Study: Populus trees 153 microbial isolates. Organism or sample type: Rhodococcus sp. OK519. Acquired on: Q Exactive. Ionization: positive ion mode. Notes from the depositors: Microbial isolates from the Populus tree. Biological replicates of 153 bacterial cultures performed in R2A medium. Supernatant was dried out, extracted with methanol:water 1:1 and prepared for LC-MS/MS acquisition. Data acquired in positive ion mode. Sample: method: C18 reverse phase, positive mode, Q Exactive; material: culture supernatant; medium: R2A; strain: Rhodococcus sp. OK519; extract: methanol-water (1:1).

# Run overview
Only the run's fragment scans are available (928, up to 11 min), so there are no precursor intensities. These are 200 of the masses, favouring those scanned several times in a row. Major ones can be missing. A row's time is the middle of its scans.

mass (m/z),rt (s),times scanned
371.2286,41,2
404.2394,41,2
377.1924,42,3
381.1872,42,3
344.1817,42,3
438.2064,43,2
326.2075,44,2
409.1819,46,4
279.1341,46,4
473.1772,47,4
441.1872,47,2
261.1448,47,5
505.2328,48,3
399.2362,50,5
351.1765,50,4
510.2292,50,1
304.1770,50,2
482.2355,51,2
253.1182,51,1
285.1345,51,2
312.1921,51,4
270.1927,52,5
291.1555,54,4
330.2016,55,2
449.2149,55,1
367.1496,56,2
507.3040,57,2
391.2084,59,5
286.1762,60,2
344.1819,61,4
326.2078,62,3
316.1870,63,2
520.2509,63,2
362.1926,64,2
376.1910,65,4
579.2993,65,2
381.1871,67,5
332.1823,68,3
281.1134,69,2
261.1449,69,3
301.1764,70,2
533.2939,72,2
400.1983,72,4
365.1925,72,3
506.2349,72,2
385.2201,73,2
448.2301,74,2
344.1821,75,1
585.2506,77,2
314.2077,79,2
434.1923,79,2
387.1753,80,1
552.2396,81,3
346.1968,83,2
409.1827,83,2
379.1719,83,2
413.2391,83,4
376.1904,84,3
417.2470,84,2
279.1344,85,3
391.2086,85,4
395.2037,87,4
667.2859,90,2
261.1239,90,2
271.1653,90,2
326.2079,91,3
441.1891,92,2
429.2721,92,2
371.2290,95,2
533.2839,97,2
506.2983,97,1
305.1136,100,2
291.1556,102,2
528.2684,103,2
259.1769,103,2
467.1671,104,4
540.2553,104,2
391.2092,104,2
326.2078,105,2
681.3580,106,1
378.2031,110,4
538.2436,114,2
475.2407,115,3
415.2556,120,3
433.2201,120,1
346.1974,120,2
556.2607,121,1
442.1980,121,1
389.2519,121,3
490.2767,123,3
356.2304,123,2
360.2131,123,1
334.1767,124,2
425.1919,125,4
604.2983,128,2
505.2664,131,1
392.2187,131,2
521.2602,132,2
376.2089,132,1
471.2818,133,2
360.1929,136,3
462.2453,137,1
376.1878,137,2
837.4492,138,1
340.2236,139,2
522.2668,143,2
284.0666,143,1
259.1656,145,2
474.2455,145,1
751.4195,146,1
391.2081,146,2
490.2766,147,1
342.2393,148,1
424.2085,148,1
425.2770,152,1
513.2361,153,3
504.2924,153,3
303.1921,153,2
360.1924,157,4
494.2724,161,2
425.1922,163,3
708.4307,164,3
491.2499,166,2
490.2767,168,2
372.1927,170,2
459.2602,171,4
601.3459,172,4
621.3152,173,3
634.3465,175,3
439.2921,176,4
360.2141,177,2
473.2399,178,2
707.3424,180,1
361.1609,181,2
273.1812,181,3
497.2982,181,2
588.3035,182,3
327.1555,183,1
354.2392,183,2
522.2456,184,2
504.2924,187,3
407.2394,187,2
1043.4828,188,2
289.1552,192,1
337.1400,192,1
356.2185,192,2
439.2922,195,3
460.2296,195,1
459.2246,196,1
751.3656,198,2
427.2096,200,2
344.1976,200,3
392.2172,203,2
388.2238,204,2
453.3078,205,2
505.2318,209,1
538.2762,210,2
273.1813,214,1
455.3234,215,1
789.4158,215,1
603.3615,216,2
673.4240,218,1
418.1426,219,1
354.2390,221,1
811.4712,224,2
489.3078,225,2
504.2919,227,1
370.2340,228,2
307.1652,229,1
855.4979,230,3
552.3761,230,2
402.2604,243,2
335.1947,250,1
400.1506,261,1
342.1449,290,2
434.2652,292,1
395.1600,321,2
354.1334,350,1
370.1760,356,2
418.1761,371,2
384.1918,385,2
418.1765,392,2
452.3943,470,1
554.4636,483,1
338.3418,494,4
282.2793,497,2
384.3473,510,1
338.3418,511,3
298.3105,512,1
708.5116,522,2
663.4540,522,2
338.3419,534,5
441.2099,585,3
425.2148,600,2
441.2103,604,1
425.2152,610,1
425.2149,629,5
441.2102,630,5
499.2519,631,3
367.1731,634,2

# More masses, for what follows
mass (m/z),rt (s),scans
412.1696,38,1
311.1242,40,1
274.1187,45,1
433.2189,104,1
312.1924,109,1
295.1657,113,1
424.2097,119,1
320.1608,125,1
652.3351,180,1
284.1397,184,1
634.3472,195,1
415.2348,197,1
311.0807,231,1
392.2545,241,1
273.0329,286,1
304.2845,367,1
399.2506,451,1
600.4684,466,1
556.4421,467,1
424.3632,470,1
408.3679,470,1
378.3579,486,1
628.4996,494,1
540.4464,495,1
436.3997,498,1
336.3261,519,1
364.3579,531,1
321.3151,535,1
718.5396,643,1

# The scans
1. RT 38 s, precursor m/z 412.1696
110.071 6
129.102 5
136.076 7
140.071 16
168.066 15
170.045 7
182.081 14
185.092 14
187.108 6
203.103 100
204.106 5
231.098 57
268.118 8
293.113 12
[M+H]+ of C18H25N3O8; a weak lead is Thr-Glu-Tyr, CC(O)C(N)C(=O)NC(CCC(=O)O)C(=O)NC(Cc1ccc(O)cc1)C(=O)O or something close to it. (p = 0.52).
Annotated peaks: m/z 110.071 C5H8N3+ | m/z 136.076 C8H10NO+ | m/z 140.071 C7H10NO2+ | m/z 168.066 C8H10NO3+ | m/z 170.045 C7H8NO4+ | m/z 182.081 C9H12NO3+ | m/z 185.092 C8H13N2O3+ | m/z 187.108 C8H15N2O3+ | m/z 203.103 C8H15N2O4+ | m/z 231.098 C9H15N2O5+ | m/z 268.118 C13H18NO5+ | m/z 293.113 C14H17N2O5+
Possible structures for C18H25N3O8 [M+H]+ (probability): Thr-Glu-Tyr, CC(O)C(N)C(=O)NC(CCC(=O)O)C(=O)NC(Cc1ccc(O)cc1)C(=O)O, p=25% | none of these, p=75%

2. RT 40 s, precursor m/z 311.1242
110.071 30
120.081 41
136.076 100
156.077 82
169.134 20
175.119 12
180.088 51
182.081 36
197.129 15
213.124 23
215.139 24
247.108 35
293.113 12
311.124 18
Likely alpha-Glutamyl-Tyrosine, NC(CCC(=O)O)C(=O)NC(Cc1ccc(O)cc1)C(=O)O or a close isomer (C14H18N2O6, [M+H]+). (p = 0.81).
Annotated peaks: m/z 136.076 C8H10NO+ | m/z 182.081 C9H12NO3+ | m/z 197.129 C10H17N2O2+ | m/z 213.124 C10H17N2O3+ (loss of C4H2O3) | m/z 247.108 C13H15N2O3+ (loss of CH2O2 + H2O) | m/z 293.113 C14H17N2O5+ (loss of H2O) | m/z 311.124 C14H19N2O6+ (precursor)
Possible structures for C14H18N2O6 [M+H]+ (probability): alpha-Glutamyl-Tyrosine, NC(CCC(=O)O)C(=O)NC(Cc1ccc(O)cc1)C(=O)O, p=11% | tyrosylglutamic acid, NC(Cc1ccc(O)cc1)C(=O)NC(CCC(=O)O)C(=O)O, p=5% | Glutamyltyrosine, NC(CCC(=O)NC(Cc1ccc(O)cc1)C(=O)O)C(=O)O, p=3% | none of these, p=81%

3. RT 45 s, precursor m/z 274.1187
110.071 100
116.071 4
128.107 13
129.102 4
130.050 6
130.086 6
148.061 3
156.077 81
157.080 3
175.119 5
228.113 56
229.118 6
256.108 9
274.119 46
Tentatively O=C(Cc1ccccc1)NC(Cc1cnc[nH]1)C(=O)O (C14H15N3O3, [M+H]+). (p = 0.61).
Annotated peaks: m/z 110.071 C5H8N3+ | m/z 130.050 C5H8NO3+ | m/z 130.086 C6H12NO2+ | m/z 156.077 C6H10N3O2+ | m/z 228.113 C13H14N3O+ (loss of CH2O2) | m/z 256.108 C14H14N3O2+ (loss of H2O) | m/z 274.119 C14H16N3O3+ (precursor)
Possible structures for C14H15N3O3 [M+H]+ (probability): O=C(Cc1ccccc1)NC(Cc1cnc[nH]1)C(=O)O, p=61% | none of these, p=39%

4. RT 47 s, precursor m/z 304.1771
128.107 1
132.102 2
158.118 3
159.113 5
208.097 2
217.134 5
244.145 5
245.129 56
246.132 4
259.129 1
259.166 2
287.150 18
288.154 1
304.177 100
[M+H]+ of C15H21N5O2; a weak lead is N=C(N)NCCCC1NC(=O)C(Cc2ccccc2)NC1=O or something close to it. (p = 0.65).
Annotated peaks: m/z 158.118 C8H16NO2+ | m/z 159.113 C7H15N2O2+ | m/z 217.134 C13H17N2O+ (loss of C2H5N3O) | m/z 244.145 C14H18N3O+ (loss of CH4N2O) | m/z 245.129 C14H17N2O2+ (loss of CH5N3) | m/z 287.150 C15H19N4O2+ (loss of NH3) | m/z 304.177 C15H22N5O2+ (precursor)

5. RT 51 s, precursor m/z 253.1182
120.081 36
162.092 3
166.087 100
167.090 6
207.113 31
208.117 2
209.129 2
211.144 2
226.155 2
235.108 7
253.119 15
C12H16N2O4, [M+H]+: Ser-phe or an isomer (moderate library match). NC(CO)C(=O)NC(Cc1ccccc1)C(=O)O.
Annotated peaks: m/z 162.092 C10H12NO+ (loss of C2H5NO3) | m/z 166.087 C9H12NO2+ (loss of C3H5NO2) | m/z 207.113 C11H15N2O2+ (loss of CH2O2) | m/z 235.108 C12H15N2O3+ (loss of H2O) | m/z 253.119 C12H17N2O4+ (precursor)

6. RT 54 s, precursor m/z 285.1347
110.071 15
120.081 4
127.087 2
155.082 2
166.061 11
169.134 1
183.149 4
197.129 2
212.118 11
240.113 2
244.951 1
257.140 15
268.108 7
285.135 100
[M+H]+ of C15H16N4O2; a weak lead is CYCLO(-HIS-PHE), O=C1NC(Cc2cnc[nH]2)C(=O)NC1Cc1ccccc1 or something close to it. (p = 0.63).
Annotated peaks: m/z 110.071 C5H8N3+ | m/z 127.087 C6H11N2O+ | m/z 155.082 C7H11N2O2+ | m/z 166.061 C7H8N3O2+ | m/z 212.118 C13H14N3+ (loss of C2H3NO2) | m/z 240.113 C14H14N3O+ (loss of CH3NO) | m/z 257.140 C14H17N4O+ (loss of CO) | m/z 268.108 C15H14N3O2+ (loss of NH3) | m/z 285.135 C15H17N4O2+ (precursor)

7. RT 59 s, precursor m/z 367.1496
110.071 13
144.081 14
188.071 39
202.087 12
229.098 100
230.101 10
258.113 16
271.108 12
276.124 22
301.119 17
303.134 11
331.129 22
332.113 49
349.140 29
Likely 1-beta-D-Glucopyranosyl-L-tryptophan, NC(Cc1cn(C2OC(CO)C(O)C(O)C2O)c2ccccc12)C(=O)O or a close isomer (C17H22N2O7, [M+H]+). (p = 0.82).
Annotated peaks: m/z 144.081 C10H10N+ | m/z 188.071 C11H10NO2+ | m/z 202.087 C12H12NO2+ | m/z 229.098 C13H13N2O2+ | m/z 258.113 C15H16NO3+ | m/z 271.108 C15H15N2O3+ | m/z 276.124 C15H18NO4+ (loss of C2H5NO3) | m/z 301.119 C16H17N2O4+ | m/z 303.134 C16H19N2O4+ (loss of CH2O2 + H2O) | m/z 331.129 C17H19N2O5+ (loss of 2 H2O) | m/z 332.113 C17H18NO6+ (loss of H2O + NH3) | m/z 349.140 C17H21N2O6+ (loss of H2O)

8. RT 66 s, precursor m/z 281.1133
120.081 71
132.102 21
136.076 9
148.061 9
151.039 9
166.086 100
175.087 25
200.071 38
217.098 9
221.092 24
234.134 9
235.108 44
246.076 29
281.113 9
Tentative: Asp-Phe (C13H16N2O5, [M+H]+), c1(CC(N=C(O)C(N)CC(=O)O)C(=O)O)ccccc1, or a close isomer.
Annotated peaks: m/z 166.086 C9H12NO2+ | m/z 175.087 C10H11N2O+ | m/z 200.071 C12H10NO2+ | m/z 217.098 C12H13N2O2+ (loss of CH2O2 + H2O) | m/z 221.092 C11H13N2O3+ (loss of C2H4O2) | m/z 235.108 C12H15N2O3+ (loss of CH2O2) | m/z 246.076 C13H12NO4+ (loss of H2O + NH3) | m/z 281.113 C13H17N2O5+ (precursor)

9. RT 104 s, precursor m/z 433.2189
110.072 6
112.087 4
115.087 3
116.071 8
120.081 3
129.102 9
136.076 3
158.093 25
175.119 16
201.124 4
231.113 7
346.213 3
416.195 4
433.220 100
[M+H]+ of C20H28N6O5; a weak lead is PyroGlu-Phe-Arg, NC(N)=NCCCC(NC(=O)C(Cc1ccccc1)NC(=O)C1CCC(=O)N1)C(=O)O or something close to it. (p = 0.52).
Annotated peaks: m/z 110.072 C5H8N3+ | m/z 112.087 C5H10N3+ | m/z 115.087 C5H11N2O+ | m/z 116.071 C5H10NO2+ | m/z 136.076 C8H10NO+ | m/z 158.093 C6H12N3O2+ | m/z 175.119 C6H15N4O2+ | m/z 201.124 C9H17N2O3+ | m/z 231.113 C13H15N2O2+ | m/z 346.213 C19H28N3O3+ (loss of CHN3O2) | m/z 416.195 C20H26N5O5+ (loss of NH3) | m/z 433.220 C20H29N6O5+ (precursor)
Possible structures for C20H28N6O5 [M+H]+ (probability): PyroGlu-Phe-Arg, NC(N)=NCCCC(NC(=O)C(Cc1ccccc1)NC(=O)C1CCC(=O)N1)C(=O)O, p=29% | none of these, p=71%

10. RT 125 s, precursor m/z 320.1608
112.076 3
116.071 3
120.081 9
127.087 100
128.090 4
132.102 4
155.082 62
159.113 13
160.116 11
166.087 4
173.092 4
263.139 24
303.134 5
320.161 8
Likely Gly-Pro-Phe, NCC(=O)N1CCCC1C(=O)NC(Cc1ccccc1)C(=O)O or a close isomer (C16H21N3O4, [M+H]+). (p = 0.72). Likely class: Polypeptides.
Annotated peaks: m/z 127.087 C6H11N2O+ | m/z 155.082 C7H11N2O2+ | m/z 159.113 C7H15N2O2+ | m/z 166.087 C9H12NO2+ | m/z 263.139 C14H19N2O3+ (loss of C2H3NO) | m/z 303.134 C16H19N2O4+ (loss of NH3) | m/z 320.161 C16H22N3O4+ (precursor)

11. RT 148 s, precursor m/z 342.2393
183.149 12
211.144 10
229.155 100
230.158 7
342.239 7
diprotin A, CCC(C)C(N)C(=O)N1CCCC1C(=O)NC(C(=O)O)C(C)CC or a close isomer (C17H31N3O4, [M+H]+). (p = 0.95).
Annotated peaks: m/z 183.149 C10H19N2O+ | m/z 211.144 C11H19N2O2+ | m/z 229.155 C11H21N2O3+ | m/z 342.239 C17H32N3O4+ (precursor)
Possible structures for C17H31N3O4 [M+H]+ (probability): diprotin A, CCC(C)C(N)C(=O)N1CCCC1C(=O)NC(C(=O)O)C(C)CC, p=40% | Ile-Pro-Leu, CCC(C)C(N)C(=O)N1CCCC1C(=O)NC(CC(C)C)C(=O)O, p=6% | Leu-Pro-Ile, CCC(C)C(NC(=O)C1CCCN1C(=O)C(N)CC(C)C)C(=O)O, p=5% | none of these, p=49%

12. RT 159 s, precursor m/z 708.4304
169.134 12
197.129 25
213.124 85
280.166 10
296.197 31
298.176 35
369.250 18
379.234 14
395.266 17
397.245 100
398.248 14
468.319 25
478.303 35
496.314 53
Likely CC(C)C(NC(=O)C(NC(=O)C1CCCN1C(=O)C(N)C(C)O)C(C)C)C(=O)NC(C(=O)N1CCCC1C(=O)N1CCCC1C(=O)O)C(C)C or a close isomer (C34H57N7O9, [M+H]+). (p = 0.80). Likely class: Polypeptides.
Annotated peaks: m/z 169.134 C9H17N2O+ | m/z 197.129 C10H17N2O2+ | m/z 213.124 C10H17N2O3+ | m/z 280.166 C14H22N3O3+ | m/z 296.197 C15H26N3O3+ | m/z 298.176 C14H24N3O4+ | m/z 496.314 C24H42N5O6+

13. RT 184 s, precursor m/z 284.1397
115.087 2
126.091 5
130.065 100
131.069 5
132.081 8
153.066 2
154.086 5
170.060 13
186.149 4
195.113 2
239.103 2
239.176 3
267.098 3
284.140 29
Level 2: cyclo(L-Trp-L-Pro) | C16H17N3O2 | [M+H]+ | O=C1NC(Cc2c[nH]c3ccccc23)C(=O)N2CCCC12.
Annotated peaks: m/z 115.087 C5H11N2O+ | m/z 130.065 C9H8N+ indolylmethyl (quinolinium) | m/z 132.081 C9H10N+ (piece *Cc1c[nH]c2ccccc12) | m/z 153.066 C7H9N2O2+ (piece *C1NC(=O)C2CCCN2C1=O) | m/z 170.060 C11H8NO+ | m/z 284.140 C16H18N3O2+ (precursor)

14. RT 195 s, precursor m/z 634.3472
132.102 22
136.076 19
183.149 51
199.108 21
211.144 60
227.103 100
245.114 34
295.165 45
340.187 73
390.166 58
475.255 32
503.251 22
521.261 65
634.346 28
[M+H]+ of C31H47N5O9; a weak lead is CCC(C)C(NC(=O)C(Cc1ccc(O)cc1)NC(=O)C(CC(C)C)NC(=O)C1CCCN1C(=O)C(N)CCC(=O)O)C(=O)O or something close to it. (p = 0.51). Likely class: Polypeptides.
Annotated peaks: m/z 132.102 C6H14NO2+ | m/z 136.076 C8H10NO+ | m/z 183.149 C10H19N2O+ | m/z 199.108 C9H15N2O3+ | m/z 211.144 C11H19N2O2+ | m/z 227.103 C10H15N2O4+ | m/z 245.114 C10H17N2O5+ | m/z 295.165 C15H23N2O4+ | m/z 340.187 C16H26N3O5+ | m/z 390.166 C19H24N3O6+ | m/z 475.255 C24H35N4O6+ | m/z 503.251 C25H35N4O7+ | m/z 521.261 C25H37N4O8+ | m/z 634.346 C31H48N5O9+ (precursor)

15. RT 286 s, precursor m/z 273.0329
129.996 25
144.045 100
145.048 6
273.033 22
Likely Indolokine A5, O=C(O)c1csc(C(=O)c2c[nH]c3ccccc23)n1 (C13H8N2O3S, [M+H]+). (p = 0.74).
Annotated peaks: m/z 129.996 C4H4NO2S+ (piece *c1nc(C(=O)O)cs1) | m/z 144.045 C9H6NO+ (piece *C(=O)c1c[nH]c2ccccc12) | m/z 273.033 C13H9N2O3S+ (precursor)
Possible structures for C13H8N2O3S [M+H]+ (probability): Indolokine A5, O=C(O)c1csc(C(=O)c2c[nH]c3ccccc23)n1, p=74% | 1H-indole-3-carbonyl 1,3-thiazole-4-carboxylate, O=C(OC(=O)c1c[nH]c2ccccc12)c1cscn1, p=3% | none of these, p=23%

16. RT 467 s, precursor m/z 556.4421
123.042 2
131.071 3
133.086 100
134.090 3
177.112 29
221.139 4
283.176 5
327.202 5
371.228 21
[M+NH4]+ of C28H58O9; a weak lead is Octaethylene glycol monododecyl ether, CCCCCCCCCCCCOCCOCCOCCOCCOCCOCCOCCOCCO or something close to it. (p = 0.68).
Annotated peaks: m/z 133.086 C6H13O3+ | m/z 177.112 C8H17O4+ | m/z 283.176 C12H27O7+ | m/z 327.202 C14H31O8+ | m/z 371.228 C16H35O9+

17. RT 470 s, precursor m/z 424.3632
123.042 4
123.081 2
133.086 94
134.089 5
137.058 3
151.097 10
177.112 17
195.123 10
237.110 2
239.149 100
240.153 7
Likely Laureth-5, CCCCCCCCCCCCOCCOCCOCCOCCOCCO or a close isomer (C22H46O6, [M+NH4]+). (p = 0.79). Likely class: Organooxygen compounds.
Annotated peaks: m/z 151.097 C6H15O4+ | m/z 195.123 C8H19O5+ | m/z 239.149 C10H23O6+
Possible structures for C22H46O6 [M+NH4]+ (probability): Laureth-5, CCCCCCCCCCCCOCCOCCOCCOCCOCCO, p=44% | CCCCCCCCCCC(C)OCCOCCOCCOCCOCCO, p=17% | CCCCCCCCCC(CC)OCCOCCOCCOCCOCCO, p=4% | CCCCCCCC(CCCC)OCCOCCOCCOCCOCCO, p=3% | none of these, p=32%

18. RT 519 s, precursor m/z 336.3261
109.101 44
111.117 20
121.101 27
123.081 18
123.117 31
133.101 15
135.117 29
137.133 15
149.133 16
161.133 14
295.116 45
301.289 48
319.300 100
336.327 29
A weak lead: FA 22:2 amide, C22H41NO, [M+H]+. (p = 0.72).
Annotated peaks: m/z 109.101 C8H13+ | m/z 111.117 C8H15+ | m/z 121.101 C9H13+ | m/z 123.081 C8H11O+ | m/z 123.117 C9H15+ | m/z 133.101 C10H13+ | m/z 135.117 C10H15+ | m/z 137.133 C10H17+ | m/z 149.133 C11H17+ | m/z 161.133 C12H17+ | m/z 301.289 C22H37+ (loss of H2O + NH3) | m/z 319.300 C22H39O+ (loss of NH3) | m/z 336.327 C22H42NO+ (precursor)

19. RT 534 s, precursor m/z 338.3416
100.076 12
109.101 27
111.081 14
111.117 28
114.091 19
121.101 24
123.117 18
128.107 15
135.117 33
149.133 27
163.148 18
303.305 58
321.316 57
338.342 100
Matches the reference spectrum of FA 22:1 amide: C22H43NO, ion [M+H]+.
Annotated peaks: m/z 109.101 C8H13+ | m/z 111.117 C8H15+ | m/z 114.091 C6H12NO+ | m/z 121.101 C9H13+ | m/z 123.117 C9H15+ | m/z 128.107 C7H14NO+ | m/z 135.117 C10H15+ | m/z 149.133 C11H17+ | m/z 163.148 C12H19+ | m/z 303.305 C22H39+ (loss of H2O + NH3) | m/z 321.316 C22H41O+ (loss of NH3) | m/z 338.342 C22H44NO+ (precursor)

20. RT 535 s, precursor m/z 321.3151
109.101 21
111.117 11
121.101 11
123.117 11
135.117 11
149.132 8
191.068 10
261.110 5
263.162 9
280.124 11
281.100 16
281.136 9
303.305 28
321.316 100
Elutes with scan 19, and together they fit one molecule, C22H43NO, as [M+H]+ there and [M+H-NH3]+ here. Going by this scan only: A weak lead: FA 22:1, C22H42O2, [M+H-H2O]+. (p = 0.57).
Annotated peaks: m/z 109.101 C8H13+ | m/z 111.117 C8H15+ | m/z 121.101 C9H13+ | m/z 123.117 C9H15+ | m/z 135.117 C10H15+ | m/z 149.132 C11H17+ | m/z 303.305 C22H39+ (loss of H2O) | m/z 321.316 C22H41O+ (precursor)

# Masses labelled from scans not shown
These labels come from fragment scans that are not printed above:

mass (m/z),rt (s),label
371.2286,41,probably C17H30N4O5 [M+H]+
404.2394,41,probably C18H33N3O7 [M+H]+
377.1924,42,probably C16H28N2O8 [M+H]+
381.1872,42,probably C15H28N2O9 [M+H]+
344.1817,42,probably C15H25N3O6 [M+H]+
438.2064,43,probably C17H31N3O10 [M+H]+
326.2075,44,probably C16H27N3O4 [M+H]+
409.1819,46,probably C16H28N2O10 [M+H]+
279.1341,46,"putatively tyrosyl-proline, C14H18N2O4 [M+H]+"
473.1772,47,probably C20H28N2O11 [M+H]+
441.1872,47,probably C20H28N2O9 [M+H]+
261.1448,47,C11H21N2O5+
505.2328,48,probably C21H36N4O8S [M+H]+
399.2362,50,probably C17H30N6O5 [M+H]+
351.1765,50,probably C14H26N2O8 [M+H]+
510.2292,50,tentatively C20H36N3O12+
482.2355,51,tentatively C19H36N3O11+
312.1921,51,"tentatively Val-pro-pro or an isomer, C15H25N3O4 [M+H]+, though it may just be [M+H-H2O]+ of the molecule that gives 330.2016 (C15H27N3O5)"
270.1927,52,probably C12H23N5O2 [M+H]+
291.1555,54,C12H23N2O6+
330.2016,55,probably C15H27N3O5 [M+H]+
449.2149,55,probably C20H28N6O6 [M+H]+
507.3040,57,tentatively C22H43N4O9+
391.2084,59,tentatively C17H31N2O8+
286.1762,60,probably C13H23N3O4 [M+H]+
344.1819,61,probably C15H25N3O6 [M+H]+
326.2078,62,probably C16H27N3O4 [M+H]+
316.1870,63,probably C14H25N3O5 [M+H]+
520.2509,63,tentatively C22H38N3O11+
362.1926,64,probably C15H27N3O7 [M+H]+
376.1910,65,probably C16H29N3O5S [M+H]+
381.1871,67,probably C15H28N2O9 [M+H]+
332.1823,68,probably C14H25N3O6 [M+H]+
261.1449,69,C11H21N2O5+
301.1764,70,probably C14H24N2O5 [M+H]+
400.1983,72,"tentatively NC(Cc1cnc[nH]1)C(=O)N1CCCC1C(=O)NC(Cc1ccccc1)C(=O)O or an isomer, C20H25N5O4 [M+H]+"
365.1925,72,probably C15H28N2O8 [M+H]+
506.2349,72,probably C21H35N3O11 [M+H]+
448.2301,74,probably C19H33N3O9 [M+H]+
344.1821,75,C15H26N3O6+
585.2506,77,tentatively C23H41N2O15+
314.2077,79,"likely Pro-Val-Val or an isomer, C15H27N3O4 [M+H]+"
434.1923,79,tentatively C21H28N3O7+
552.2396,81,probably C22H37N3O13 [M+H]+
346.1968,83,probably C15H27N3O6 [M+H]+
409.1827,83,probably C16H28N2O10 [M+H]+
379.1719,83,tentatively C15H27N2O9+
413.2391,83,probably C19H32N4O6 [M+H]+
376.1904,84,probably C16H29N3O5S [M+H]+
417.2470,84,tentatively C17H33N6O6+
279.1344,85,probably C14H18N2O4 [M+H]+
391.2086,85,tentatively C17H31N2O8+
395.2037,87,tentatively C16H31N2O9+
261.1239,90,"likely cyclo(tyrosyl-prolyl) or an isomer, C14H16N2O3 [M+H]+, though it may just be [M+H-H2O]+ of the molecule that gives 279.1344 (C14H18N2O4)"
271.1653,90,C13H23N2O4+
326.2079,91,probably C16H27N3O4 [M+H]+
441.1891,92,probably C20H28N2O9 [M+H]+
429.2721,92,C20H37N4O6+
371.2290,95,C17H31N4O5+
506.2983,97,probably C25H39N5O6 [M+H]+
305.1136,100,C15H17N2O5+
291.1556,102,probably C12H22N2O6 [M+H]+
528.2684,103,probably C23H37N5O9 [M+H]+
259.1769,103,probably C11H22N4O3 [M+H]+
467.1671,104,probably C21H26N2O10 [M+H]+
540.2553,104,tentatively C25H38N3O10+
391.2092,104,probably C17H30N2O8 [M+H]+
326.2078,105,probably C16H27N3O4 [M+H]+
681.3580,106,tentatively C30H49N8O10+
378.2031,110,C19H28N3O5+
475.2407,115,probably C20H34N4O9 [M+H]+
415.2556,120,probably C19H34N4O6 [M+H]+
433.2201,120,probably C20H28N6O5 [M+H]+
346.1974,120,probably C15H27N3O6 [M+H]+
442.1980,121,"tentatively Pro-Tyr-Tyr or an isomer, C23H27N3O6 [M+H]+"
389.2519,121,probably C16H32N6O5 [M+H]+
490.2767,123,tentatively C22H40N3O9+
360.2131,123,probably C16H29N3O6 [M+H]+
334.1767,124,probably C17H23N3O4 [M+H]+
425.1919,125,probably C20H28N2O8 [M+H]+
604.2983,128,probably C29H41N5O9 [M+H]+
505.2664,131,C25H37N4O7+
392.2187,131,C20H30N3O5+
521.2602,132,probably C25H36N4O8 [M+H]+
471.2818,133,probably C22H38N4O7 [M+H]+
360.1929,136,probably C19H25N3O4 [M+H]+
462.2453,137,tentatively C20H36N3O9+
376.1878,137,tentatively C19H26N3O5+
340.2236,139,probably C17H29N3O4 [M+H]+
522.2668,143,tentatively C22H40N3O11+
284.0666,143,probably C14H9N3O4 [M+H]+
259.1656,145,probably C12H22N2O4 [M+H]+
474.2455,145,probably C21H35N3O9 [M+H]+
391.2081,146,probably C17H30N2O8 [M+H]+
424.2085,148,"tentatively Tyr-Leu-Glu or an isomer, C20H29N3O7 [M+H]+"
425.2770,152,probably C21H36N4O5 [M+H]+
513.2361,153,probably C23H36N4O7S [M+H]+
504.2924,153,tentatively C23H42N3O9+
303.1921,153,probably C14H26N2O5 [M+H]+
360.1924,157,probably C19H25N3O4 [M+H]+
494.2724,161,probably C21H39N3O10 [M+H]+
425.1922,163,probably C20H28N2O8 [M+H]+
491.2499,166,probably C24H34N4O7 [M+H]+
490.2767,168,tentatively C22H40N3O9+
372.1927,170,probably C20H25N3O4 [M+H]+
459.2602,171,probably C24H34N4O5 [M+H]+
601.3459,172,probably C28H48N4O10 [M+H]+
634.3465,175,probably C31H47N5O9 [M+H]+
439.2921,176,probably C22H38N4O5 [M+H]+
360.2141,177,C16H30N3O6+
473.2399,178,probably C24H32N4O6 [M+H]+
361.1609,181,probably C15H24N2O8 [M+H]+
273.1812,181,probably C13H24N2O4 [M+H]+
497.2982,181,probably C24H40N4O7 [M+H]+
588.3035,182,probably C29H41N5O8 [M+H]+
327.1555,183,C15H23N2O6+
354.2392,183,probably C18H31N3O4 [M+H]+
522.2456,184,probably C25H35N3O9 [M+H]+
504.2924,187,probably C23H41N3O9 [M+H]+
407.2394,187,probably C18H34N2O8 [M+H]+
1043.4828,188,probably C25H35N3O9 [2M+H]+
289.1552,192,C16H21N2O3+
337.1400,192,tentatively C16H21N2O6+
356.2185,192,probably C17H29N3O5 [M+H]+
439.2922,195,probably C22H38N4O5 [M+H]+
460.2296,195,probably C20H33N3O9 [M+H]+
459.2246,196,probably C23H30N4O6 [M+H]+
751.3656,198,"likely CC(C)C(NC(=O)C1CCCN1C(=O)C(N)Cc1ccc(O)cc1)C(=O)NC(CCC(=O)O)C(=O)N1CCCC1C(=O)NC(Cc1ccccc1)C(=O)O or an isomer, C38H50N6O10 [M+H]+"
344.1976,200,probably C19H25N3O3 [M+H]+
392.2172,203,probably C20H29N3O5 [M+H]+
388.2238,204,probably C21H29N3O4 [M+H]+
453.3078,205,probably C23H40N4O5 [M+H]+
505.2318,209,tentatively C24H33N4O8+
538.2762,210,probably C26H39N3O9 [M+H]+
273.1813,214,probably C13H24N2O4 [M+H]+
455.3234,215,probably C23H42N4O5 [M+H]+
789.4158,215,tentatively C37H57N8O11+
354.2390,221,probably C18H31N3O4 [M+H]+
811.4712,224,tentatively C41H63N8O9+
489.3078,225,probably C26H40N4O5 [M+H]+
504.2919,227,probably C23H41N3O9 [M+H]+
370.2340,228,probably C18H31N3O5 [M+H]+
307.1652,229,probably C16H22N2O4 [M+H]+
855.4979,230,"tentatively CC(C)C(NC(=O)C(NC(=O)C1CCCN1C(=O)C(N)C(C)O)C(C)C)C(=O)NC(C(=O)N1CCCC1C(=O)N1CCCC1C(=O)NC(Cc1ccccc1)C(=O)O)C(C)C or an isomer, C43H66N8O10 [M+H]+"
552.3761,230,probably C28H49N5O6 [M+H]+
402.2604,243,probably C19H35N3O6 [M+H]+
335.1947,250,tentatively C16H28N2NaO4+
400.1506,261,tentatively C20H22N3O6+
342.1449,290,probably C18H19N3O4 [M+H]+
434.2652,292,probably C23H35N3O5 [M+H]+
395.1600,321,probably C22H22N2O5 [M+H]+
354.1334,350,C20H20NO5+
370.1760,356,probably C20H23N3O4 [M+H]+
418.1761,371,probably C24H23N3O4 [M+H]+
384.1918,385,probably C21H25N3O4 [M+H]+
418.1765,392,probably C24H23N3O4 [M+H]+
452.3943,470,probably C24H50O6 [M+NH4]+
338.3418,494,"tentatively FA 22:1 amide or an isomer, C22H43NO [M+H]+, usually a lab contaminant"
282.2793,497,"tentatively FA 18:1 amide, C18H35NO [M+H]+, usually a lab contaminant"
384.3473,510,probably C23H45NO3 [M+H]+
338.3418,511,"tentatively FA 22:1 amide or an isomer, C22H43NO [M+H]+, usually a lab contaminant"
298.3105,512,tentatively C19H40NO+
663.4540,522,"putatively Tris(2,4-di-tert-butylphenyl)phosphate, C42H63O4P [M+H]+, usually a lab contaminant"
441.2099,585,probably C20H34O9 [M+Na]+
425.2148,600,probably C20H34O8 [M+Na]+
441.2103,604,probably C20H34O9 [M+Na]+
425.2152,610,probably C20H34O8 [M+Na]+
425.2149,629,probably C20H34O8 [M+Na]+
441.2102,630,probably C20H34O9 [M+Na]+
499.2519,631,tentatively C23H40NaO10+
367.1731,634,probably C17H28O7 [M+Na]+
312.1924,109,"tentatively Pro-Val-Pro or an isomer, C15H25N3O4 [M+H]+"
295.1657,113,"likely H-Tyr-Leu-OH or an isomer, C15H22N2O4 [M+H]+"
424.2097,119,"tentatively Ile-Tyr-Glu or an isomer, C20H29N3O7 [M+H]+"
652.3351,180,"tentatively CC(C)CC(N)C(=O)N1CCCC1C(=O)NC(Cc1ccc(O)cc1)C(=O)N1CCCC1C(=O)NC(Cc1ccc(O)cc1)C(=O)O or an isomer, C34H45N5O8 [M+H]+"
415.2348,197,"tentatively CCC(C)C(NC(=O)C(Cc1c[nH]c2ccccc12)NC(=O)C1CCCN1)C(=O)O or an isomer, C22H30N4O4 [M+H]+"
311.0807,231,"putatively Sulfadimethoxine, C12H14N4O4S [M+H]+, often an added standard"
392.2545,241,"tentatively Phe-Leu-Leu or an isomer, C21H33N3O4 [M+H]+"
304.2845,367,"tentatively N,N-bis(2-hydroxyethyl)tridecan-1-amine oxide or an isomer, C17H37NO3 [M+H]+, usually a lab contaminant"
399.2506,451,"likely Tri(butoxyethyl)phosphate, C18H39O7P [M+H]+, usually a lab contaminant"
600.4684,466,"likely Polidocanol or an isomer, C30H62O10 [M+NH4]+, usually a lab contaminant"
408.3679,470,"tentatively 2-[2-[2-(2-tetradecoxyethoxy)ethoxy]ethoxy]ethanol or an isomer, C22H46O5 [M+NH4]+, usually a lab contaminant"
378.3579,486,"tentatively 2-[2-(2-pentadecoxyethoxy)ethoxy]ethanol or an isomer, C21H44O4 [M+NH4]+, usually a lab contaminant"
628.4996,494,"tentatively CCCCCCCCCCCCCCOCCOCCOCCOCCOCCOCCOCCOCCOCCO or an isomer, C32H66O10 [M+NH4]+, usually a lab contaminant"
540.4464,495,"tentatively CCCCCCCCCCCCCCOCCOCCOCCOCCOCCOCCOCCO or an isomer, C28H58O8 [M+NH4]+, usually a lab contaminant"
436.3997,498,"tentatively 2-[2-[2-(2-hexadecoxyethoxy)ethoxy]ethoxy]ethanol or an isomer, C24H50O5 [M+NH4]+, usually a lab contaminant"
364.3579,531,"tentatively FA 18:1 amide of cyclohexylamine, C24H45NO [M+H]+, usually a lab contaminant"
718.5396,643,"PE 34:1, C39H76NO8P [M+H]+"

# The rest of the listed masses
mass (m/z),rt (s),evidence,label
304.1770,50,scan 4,"tentatively N=C(N)NCCCC1NC(=O)C(Cc2ccccc2)NC1=O or an isomer, C15H21N5O2 [M+H]+"
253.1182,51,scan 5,"tentatively Ser-phe or an isomer, C12H16N2O4 [M+H]+"
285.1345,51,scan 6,"tentatively CYCLO(-HIS-PHE) or an isomer, C15H16N4O2 [M+H]+"
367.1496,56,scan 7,"likely 1-beta-D-Glucopyranosyl-L-tryptophan or an isomer, C17H22N2O7 [M+H]+"
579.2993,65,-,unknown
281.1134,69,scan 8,"tentatively Asp-Phe or an isomer, C13H16N2O5 [M+H]+"
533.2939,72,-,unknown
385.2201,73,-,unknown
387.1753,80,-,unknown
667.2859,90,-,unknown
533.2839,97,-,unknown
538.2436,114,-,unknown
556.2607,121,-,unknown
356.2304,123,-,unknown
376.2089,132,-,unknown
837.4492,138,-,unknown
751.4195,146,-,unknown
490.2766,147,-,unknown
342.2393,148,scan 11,"diprotin A or an isomer, C17H31N3O4 [M+H]+"
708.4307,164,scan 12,"likely CC(C)C(NC(=O)C(NC(=O)C1CCCN1C(=O)C(N)C(C)O)C(C)C)C(=O)NC(C(=O)N1CCCC1C(=O)N1CCCC1C(=O)O)C(C)C or an isomer, C34H57N7O9 [M+H]+"
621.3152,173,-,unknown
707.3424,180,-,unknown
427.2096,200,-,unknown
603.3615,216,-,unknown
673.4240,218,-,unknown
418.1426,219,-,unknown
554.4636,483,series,"probably a PEG-type polymer or detergent, in a series with steps of C2H4O"
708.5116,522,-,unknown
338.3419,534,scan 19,"putatively FA 22:1 amide, C22H43NO [M+H]+, usually a lab contaminant"
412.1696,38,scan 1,"tentatively Thr-Glu-Tyr or an isomer, C18H25N3O8 [M+H]+"
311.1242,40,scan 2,"likely alpha-Glutamyl-Tyrosine or an isomer, C14H18N2O6 [M+H]+"
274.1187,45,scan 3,"tentatively O=C(Cc1ccccc1)NC(Cc1cnc[nH]1)C(=O)O, C14H15N3O3 [M+H]+"
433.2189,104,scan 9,"tentatively PyroGlu-Phe-Arg or an isomer, C20H28N6O5 [M+H]+"
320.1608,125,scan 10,"likely Gly-Pro-Phe or an isomer, C16H21N3O4 [M+H]+"
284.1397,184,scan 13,"putatively cyclo(L-Trp-L-Pro), C16H17N3O2 [M+H]+"
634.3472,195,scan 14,"tentatively CCC(C)C(NC(=O)C(Cc1ccc(O)cc1)NC(=O)C(CC(C)C)NC(=O)C1CCCN1C(=O)C(N)CCC(=O)O)C(=O)O or an isomer, C31H47N5O9 [M+H]+"
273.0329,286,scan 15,"likely Indolokine A5, C13H8N2O3S [M+H]+"
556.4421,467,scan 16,"tentatively Octaethylene glycol monododecyl ether or an isomer, C28H58O9 [M+NH4]+, usually a lab contaminant"
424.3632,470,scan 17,"likely Laureth-5 or an isomer, C22H46O6 [M+NH4]+, usually a lab contaminant"
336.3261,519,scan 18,"tentatively FA 22:2 amide, C22H41NO [M+H]+, usually a lab contaminant"
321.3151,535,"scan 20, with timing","tentatively FA 22:1, C22H42O2 [M+H-H2O]+, though it may just be [M+H-NH3]+ of the molecule that gives 338.3419 (putatively FA 22:1 amide), usually a lab contaminant"

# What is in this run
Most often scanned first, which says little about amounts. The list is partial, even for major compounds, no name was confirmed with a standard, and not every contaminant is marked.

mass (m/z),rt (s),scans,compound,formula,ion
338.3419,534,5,"putatively FA 22:1 amide, usually a lab contaminant",C22H43NO,[M+H]+
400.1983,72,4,tentatively NC(Cc1cnc[nH]1)C(=O)N1CCCC1C(=O)NC(Cc1ccccc1)C(=O)O or an isomer,C20H25N5O4,[M+H]+
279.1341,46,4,putatively tyrosyl-proline,C14H18N2O4,[M+H]+
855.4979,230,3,tentatively CC(C)C(NC(=O)C(NC(=O)C1CCCN1C(=O)C(N)C(C)O)C(C)C)C(=O)NC(C(=O)N1CCCC1C(=O)N1CCCC1C(=O)NC(Cc1ccccc1)C(=O)O)C(C)C or an isomer,C43H66N8O10,[M+H]+
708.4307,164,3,likely CC(C)C(NC(=O)C(NC(=O)C1CCCN1C(=O)C(N)C(C)O)C(C)C)C(=O)NC(C(=O)N1CCCC1C(=O)N1CCCC1C(=O)O)C(C)C or an isomer,C34H57N7O9,[M+H]+
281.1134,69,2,tentatively Asp-Phe or an isomer,C13H16N2O5,[M+H]+
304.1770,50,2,tentatively N=C(N)NCCCC1NC(=O)C(Cc2ccccc2)NC1=O or an isomer,C15H21N5O2,[M+H]+
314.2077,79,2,likely Pro-Val-Val or an isomer,C15H27N3O4,[M+H]+
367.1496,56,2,likely 1-beta-D-Glucopyranosyl-L-tryptophan or an isomer,C17H22N2O7,[M+H]+
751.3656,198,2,likely CC(C)C(NC(=O)C1CCCN1C(=O)C(N)Cc1ccc(O)cc1)C(=O)NC(CCC(=O)O)C(=O)N1CCCC1C(=O)NC(Cc1ccccc1)C(=O)O or an isomer,C38H50N6O10,[M+H]+
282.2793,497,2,"tentatively FA 18:1 amide, usually a lab contaminant",C18H35NO,[M+H]+
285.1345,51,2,tentatively CYCLO(-HIS-PHE) or an isomer,C15H16N4O2,[M+H]+
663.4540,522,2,"putatively Tris(2,4-di-tert-butylphenyl)phosphate, usually a lab contaminant",C42H63O4P,[M+H]+
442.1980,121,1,tentatively Pro-Tyr-Tyr or an isomer,C23H27N3O6,[M+H]+
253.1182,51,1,tentatively Ser-phe or an isomer,C12H16N2O4,[M+H]+
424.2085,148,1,tentatively Tyr-Leu-Glu or an isomer,C20H29N3O7,[M+H]+
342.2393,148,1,diprotin A or an isomer,C17H31N3O4,[M+H]+
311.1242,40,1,likely alpha-Glutamyl-Tyrosine or an isomer,C14H18N2O6,[M+H]+
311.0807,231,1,"putatively Sulfadimethoxine, often an added standard",C12H14N4O4S,[M+H]+
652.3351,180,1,tentatively CC(C)CC(N)C(=O)N1CCCC1C(=O)NC(Cc1ccc(O)cc1)C(=O)N1CCCC1C(=O)NC(Cc1ccc(O)cc1)C(=O)O or an isomer,C34H45N5O8,[M+H]+
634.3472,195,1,tentatively CCC(C)C(NC(=O)C(Cc1ccc(O)cc1)NC(=O)C(CC(C)C)NC(=O)C1CCCN1C(=O)C(N)CCC(=O)O)C(=O)O or an isomer,C31H47N5O9,[M+H]+
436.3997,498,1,"tentatively 2-[2-[2-(2-hexadecoxyethoxy)ethoxy]ethoxy]ethanol or an isomer, usually a lab contaminant",C24H50O5,[M+NH4]+
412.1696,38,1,tentatively Thr-Glu-Tyr or an isomer,C18H25N3O8,[M+H]+
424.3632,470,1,"likely Laureth-5 or an isomer, usually a lab contaminant",C22H46O6,[M+NH4]+
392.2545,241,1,tentatively Phe-Leu-Leu or an isomer,C21H33N3O4,[M+H]+
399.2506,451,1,"likely Tri(butoxyethyl)phosphate, usually a lab contaminant",C18H39O7P,[M+H]+
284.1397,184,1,putatively cyclo(L-Trp-L-Pro),C16H17N3O2,[M+H]+
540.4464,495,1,"tentatively CCCCCCCCCCCCCCOCCOCCOCCOCCOCCOCCOCCO or an isomer, usually a lab contaminant",C28H58O8,[M+NH4]+
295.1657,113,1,likely H-Tyr-Leu-OH or an isomer,C15H22N2O4,[M+H]+
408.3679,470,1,"tentatively 2-[2-[2-(2-tetradecoxyethoxy)ethoxy]ethoxy]ethanol or an isomer, usually a lab contaminant",C22H46O5,[M+NH4]+
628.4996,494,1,"tentatively CCCCCCCCCCCCCCOCCOCCOCCOCCOCCOCCOCCOCCOCCO or an isomer, usually a lab contaminant",C32H66O10,[M+NH4]+
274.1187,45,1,tentatively O=C(Cc1ccccc1)NC(Cc1cnc[nH]1)C(=O)O,C14H15N3O3,[M+H]+
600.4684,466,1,"likely Polidocanol or an isomer, usually a lab contaminant",C30H62O10,[M+NH4]+
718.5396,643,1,PE 34:1,C39H76NO8P,[M+H]+
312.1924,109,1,tentatively Pro-Val-Pro or an isomer,C15H25N3O4,[M+H]+
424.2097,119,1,tentatively Ile-Tyr-Glu or an isomer,C20H29N3O7,[M+H]+
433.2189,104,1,tentatively PyroGlu-Phe-Arg or an isomer,C20H28N6O5,[M+H]+
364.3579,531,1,"tentatively FA 18:1 amide of cyclohexylamine, usually a lab contaminant",C24H45NO,[M+H]+
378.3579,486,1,"tentatively 2-[2-(2-pentadecoxyethoxy)ethoxy]ethanol or an isomer, usually a lab contaminant",C21H44O4,[M+NH4]+
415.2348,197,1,tentatively CCC(C)C(NC(=O)C(Cc1c[nH]c2ccccc12)NC(=O)C1CCCN1)C(=O)O or an isomer,C22H30N4O4,[M+H]+
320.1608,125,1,likely Gly-Pro-Phe or an isomer,C16H21N3O4,[M+H]+
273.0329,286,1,likely Indolokine A5,C13H8N2O3S,[M+H]+
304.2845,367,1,"tentatively N,N-bis(2-hydroxyethyl)tridecan-1-amine oxide or an isomer, usually a lab contaminant",C17H37NO3,[M+H]+
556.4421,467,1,"tentatively Octaethylene glycol monododecyl ether or an isomer, usually a lab contaminant",C28H58O9,[M+NH4]+
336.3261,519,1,"tentatively FA 22:2 amide, usually a lab contaminant",C22H41NO,[M+H]+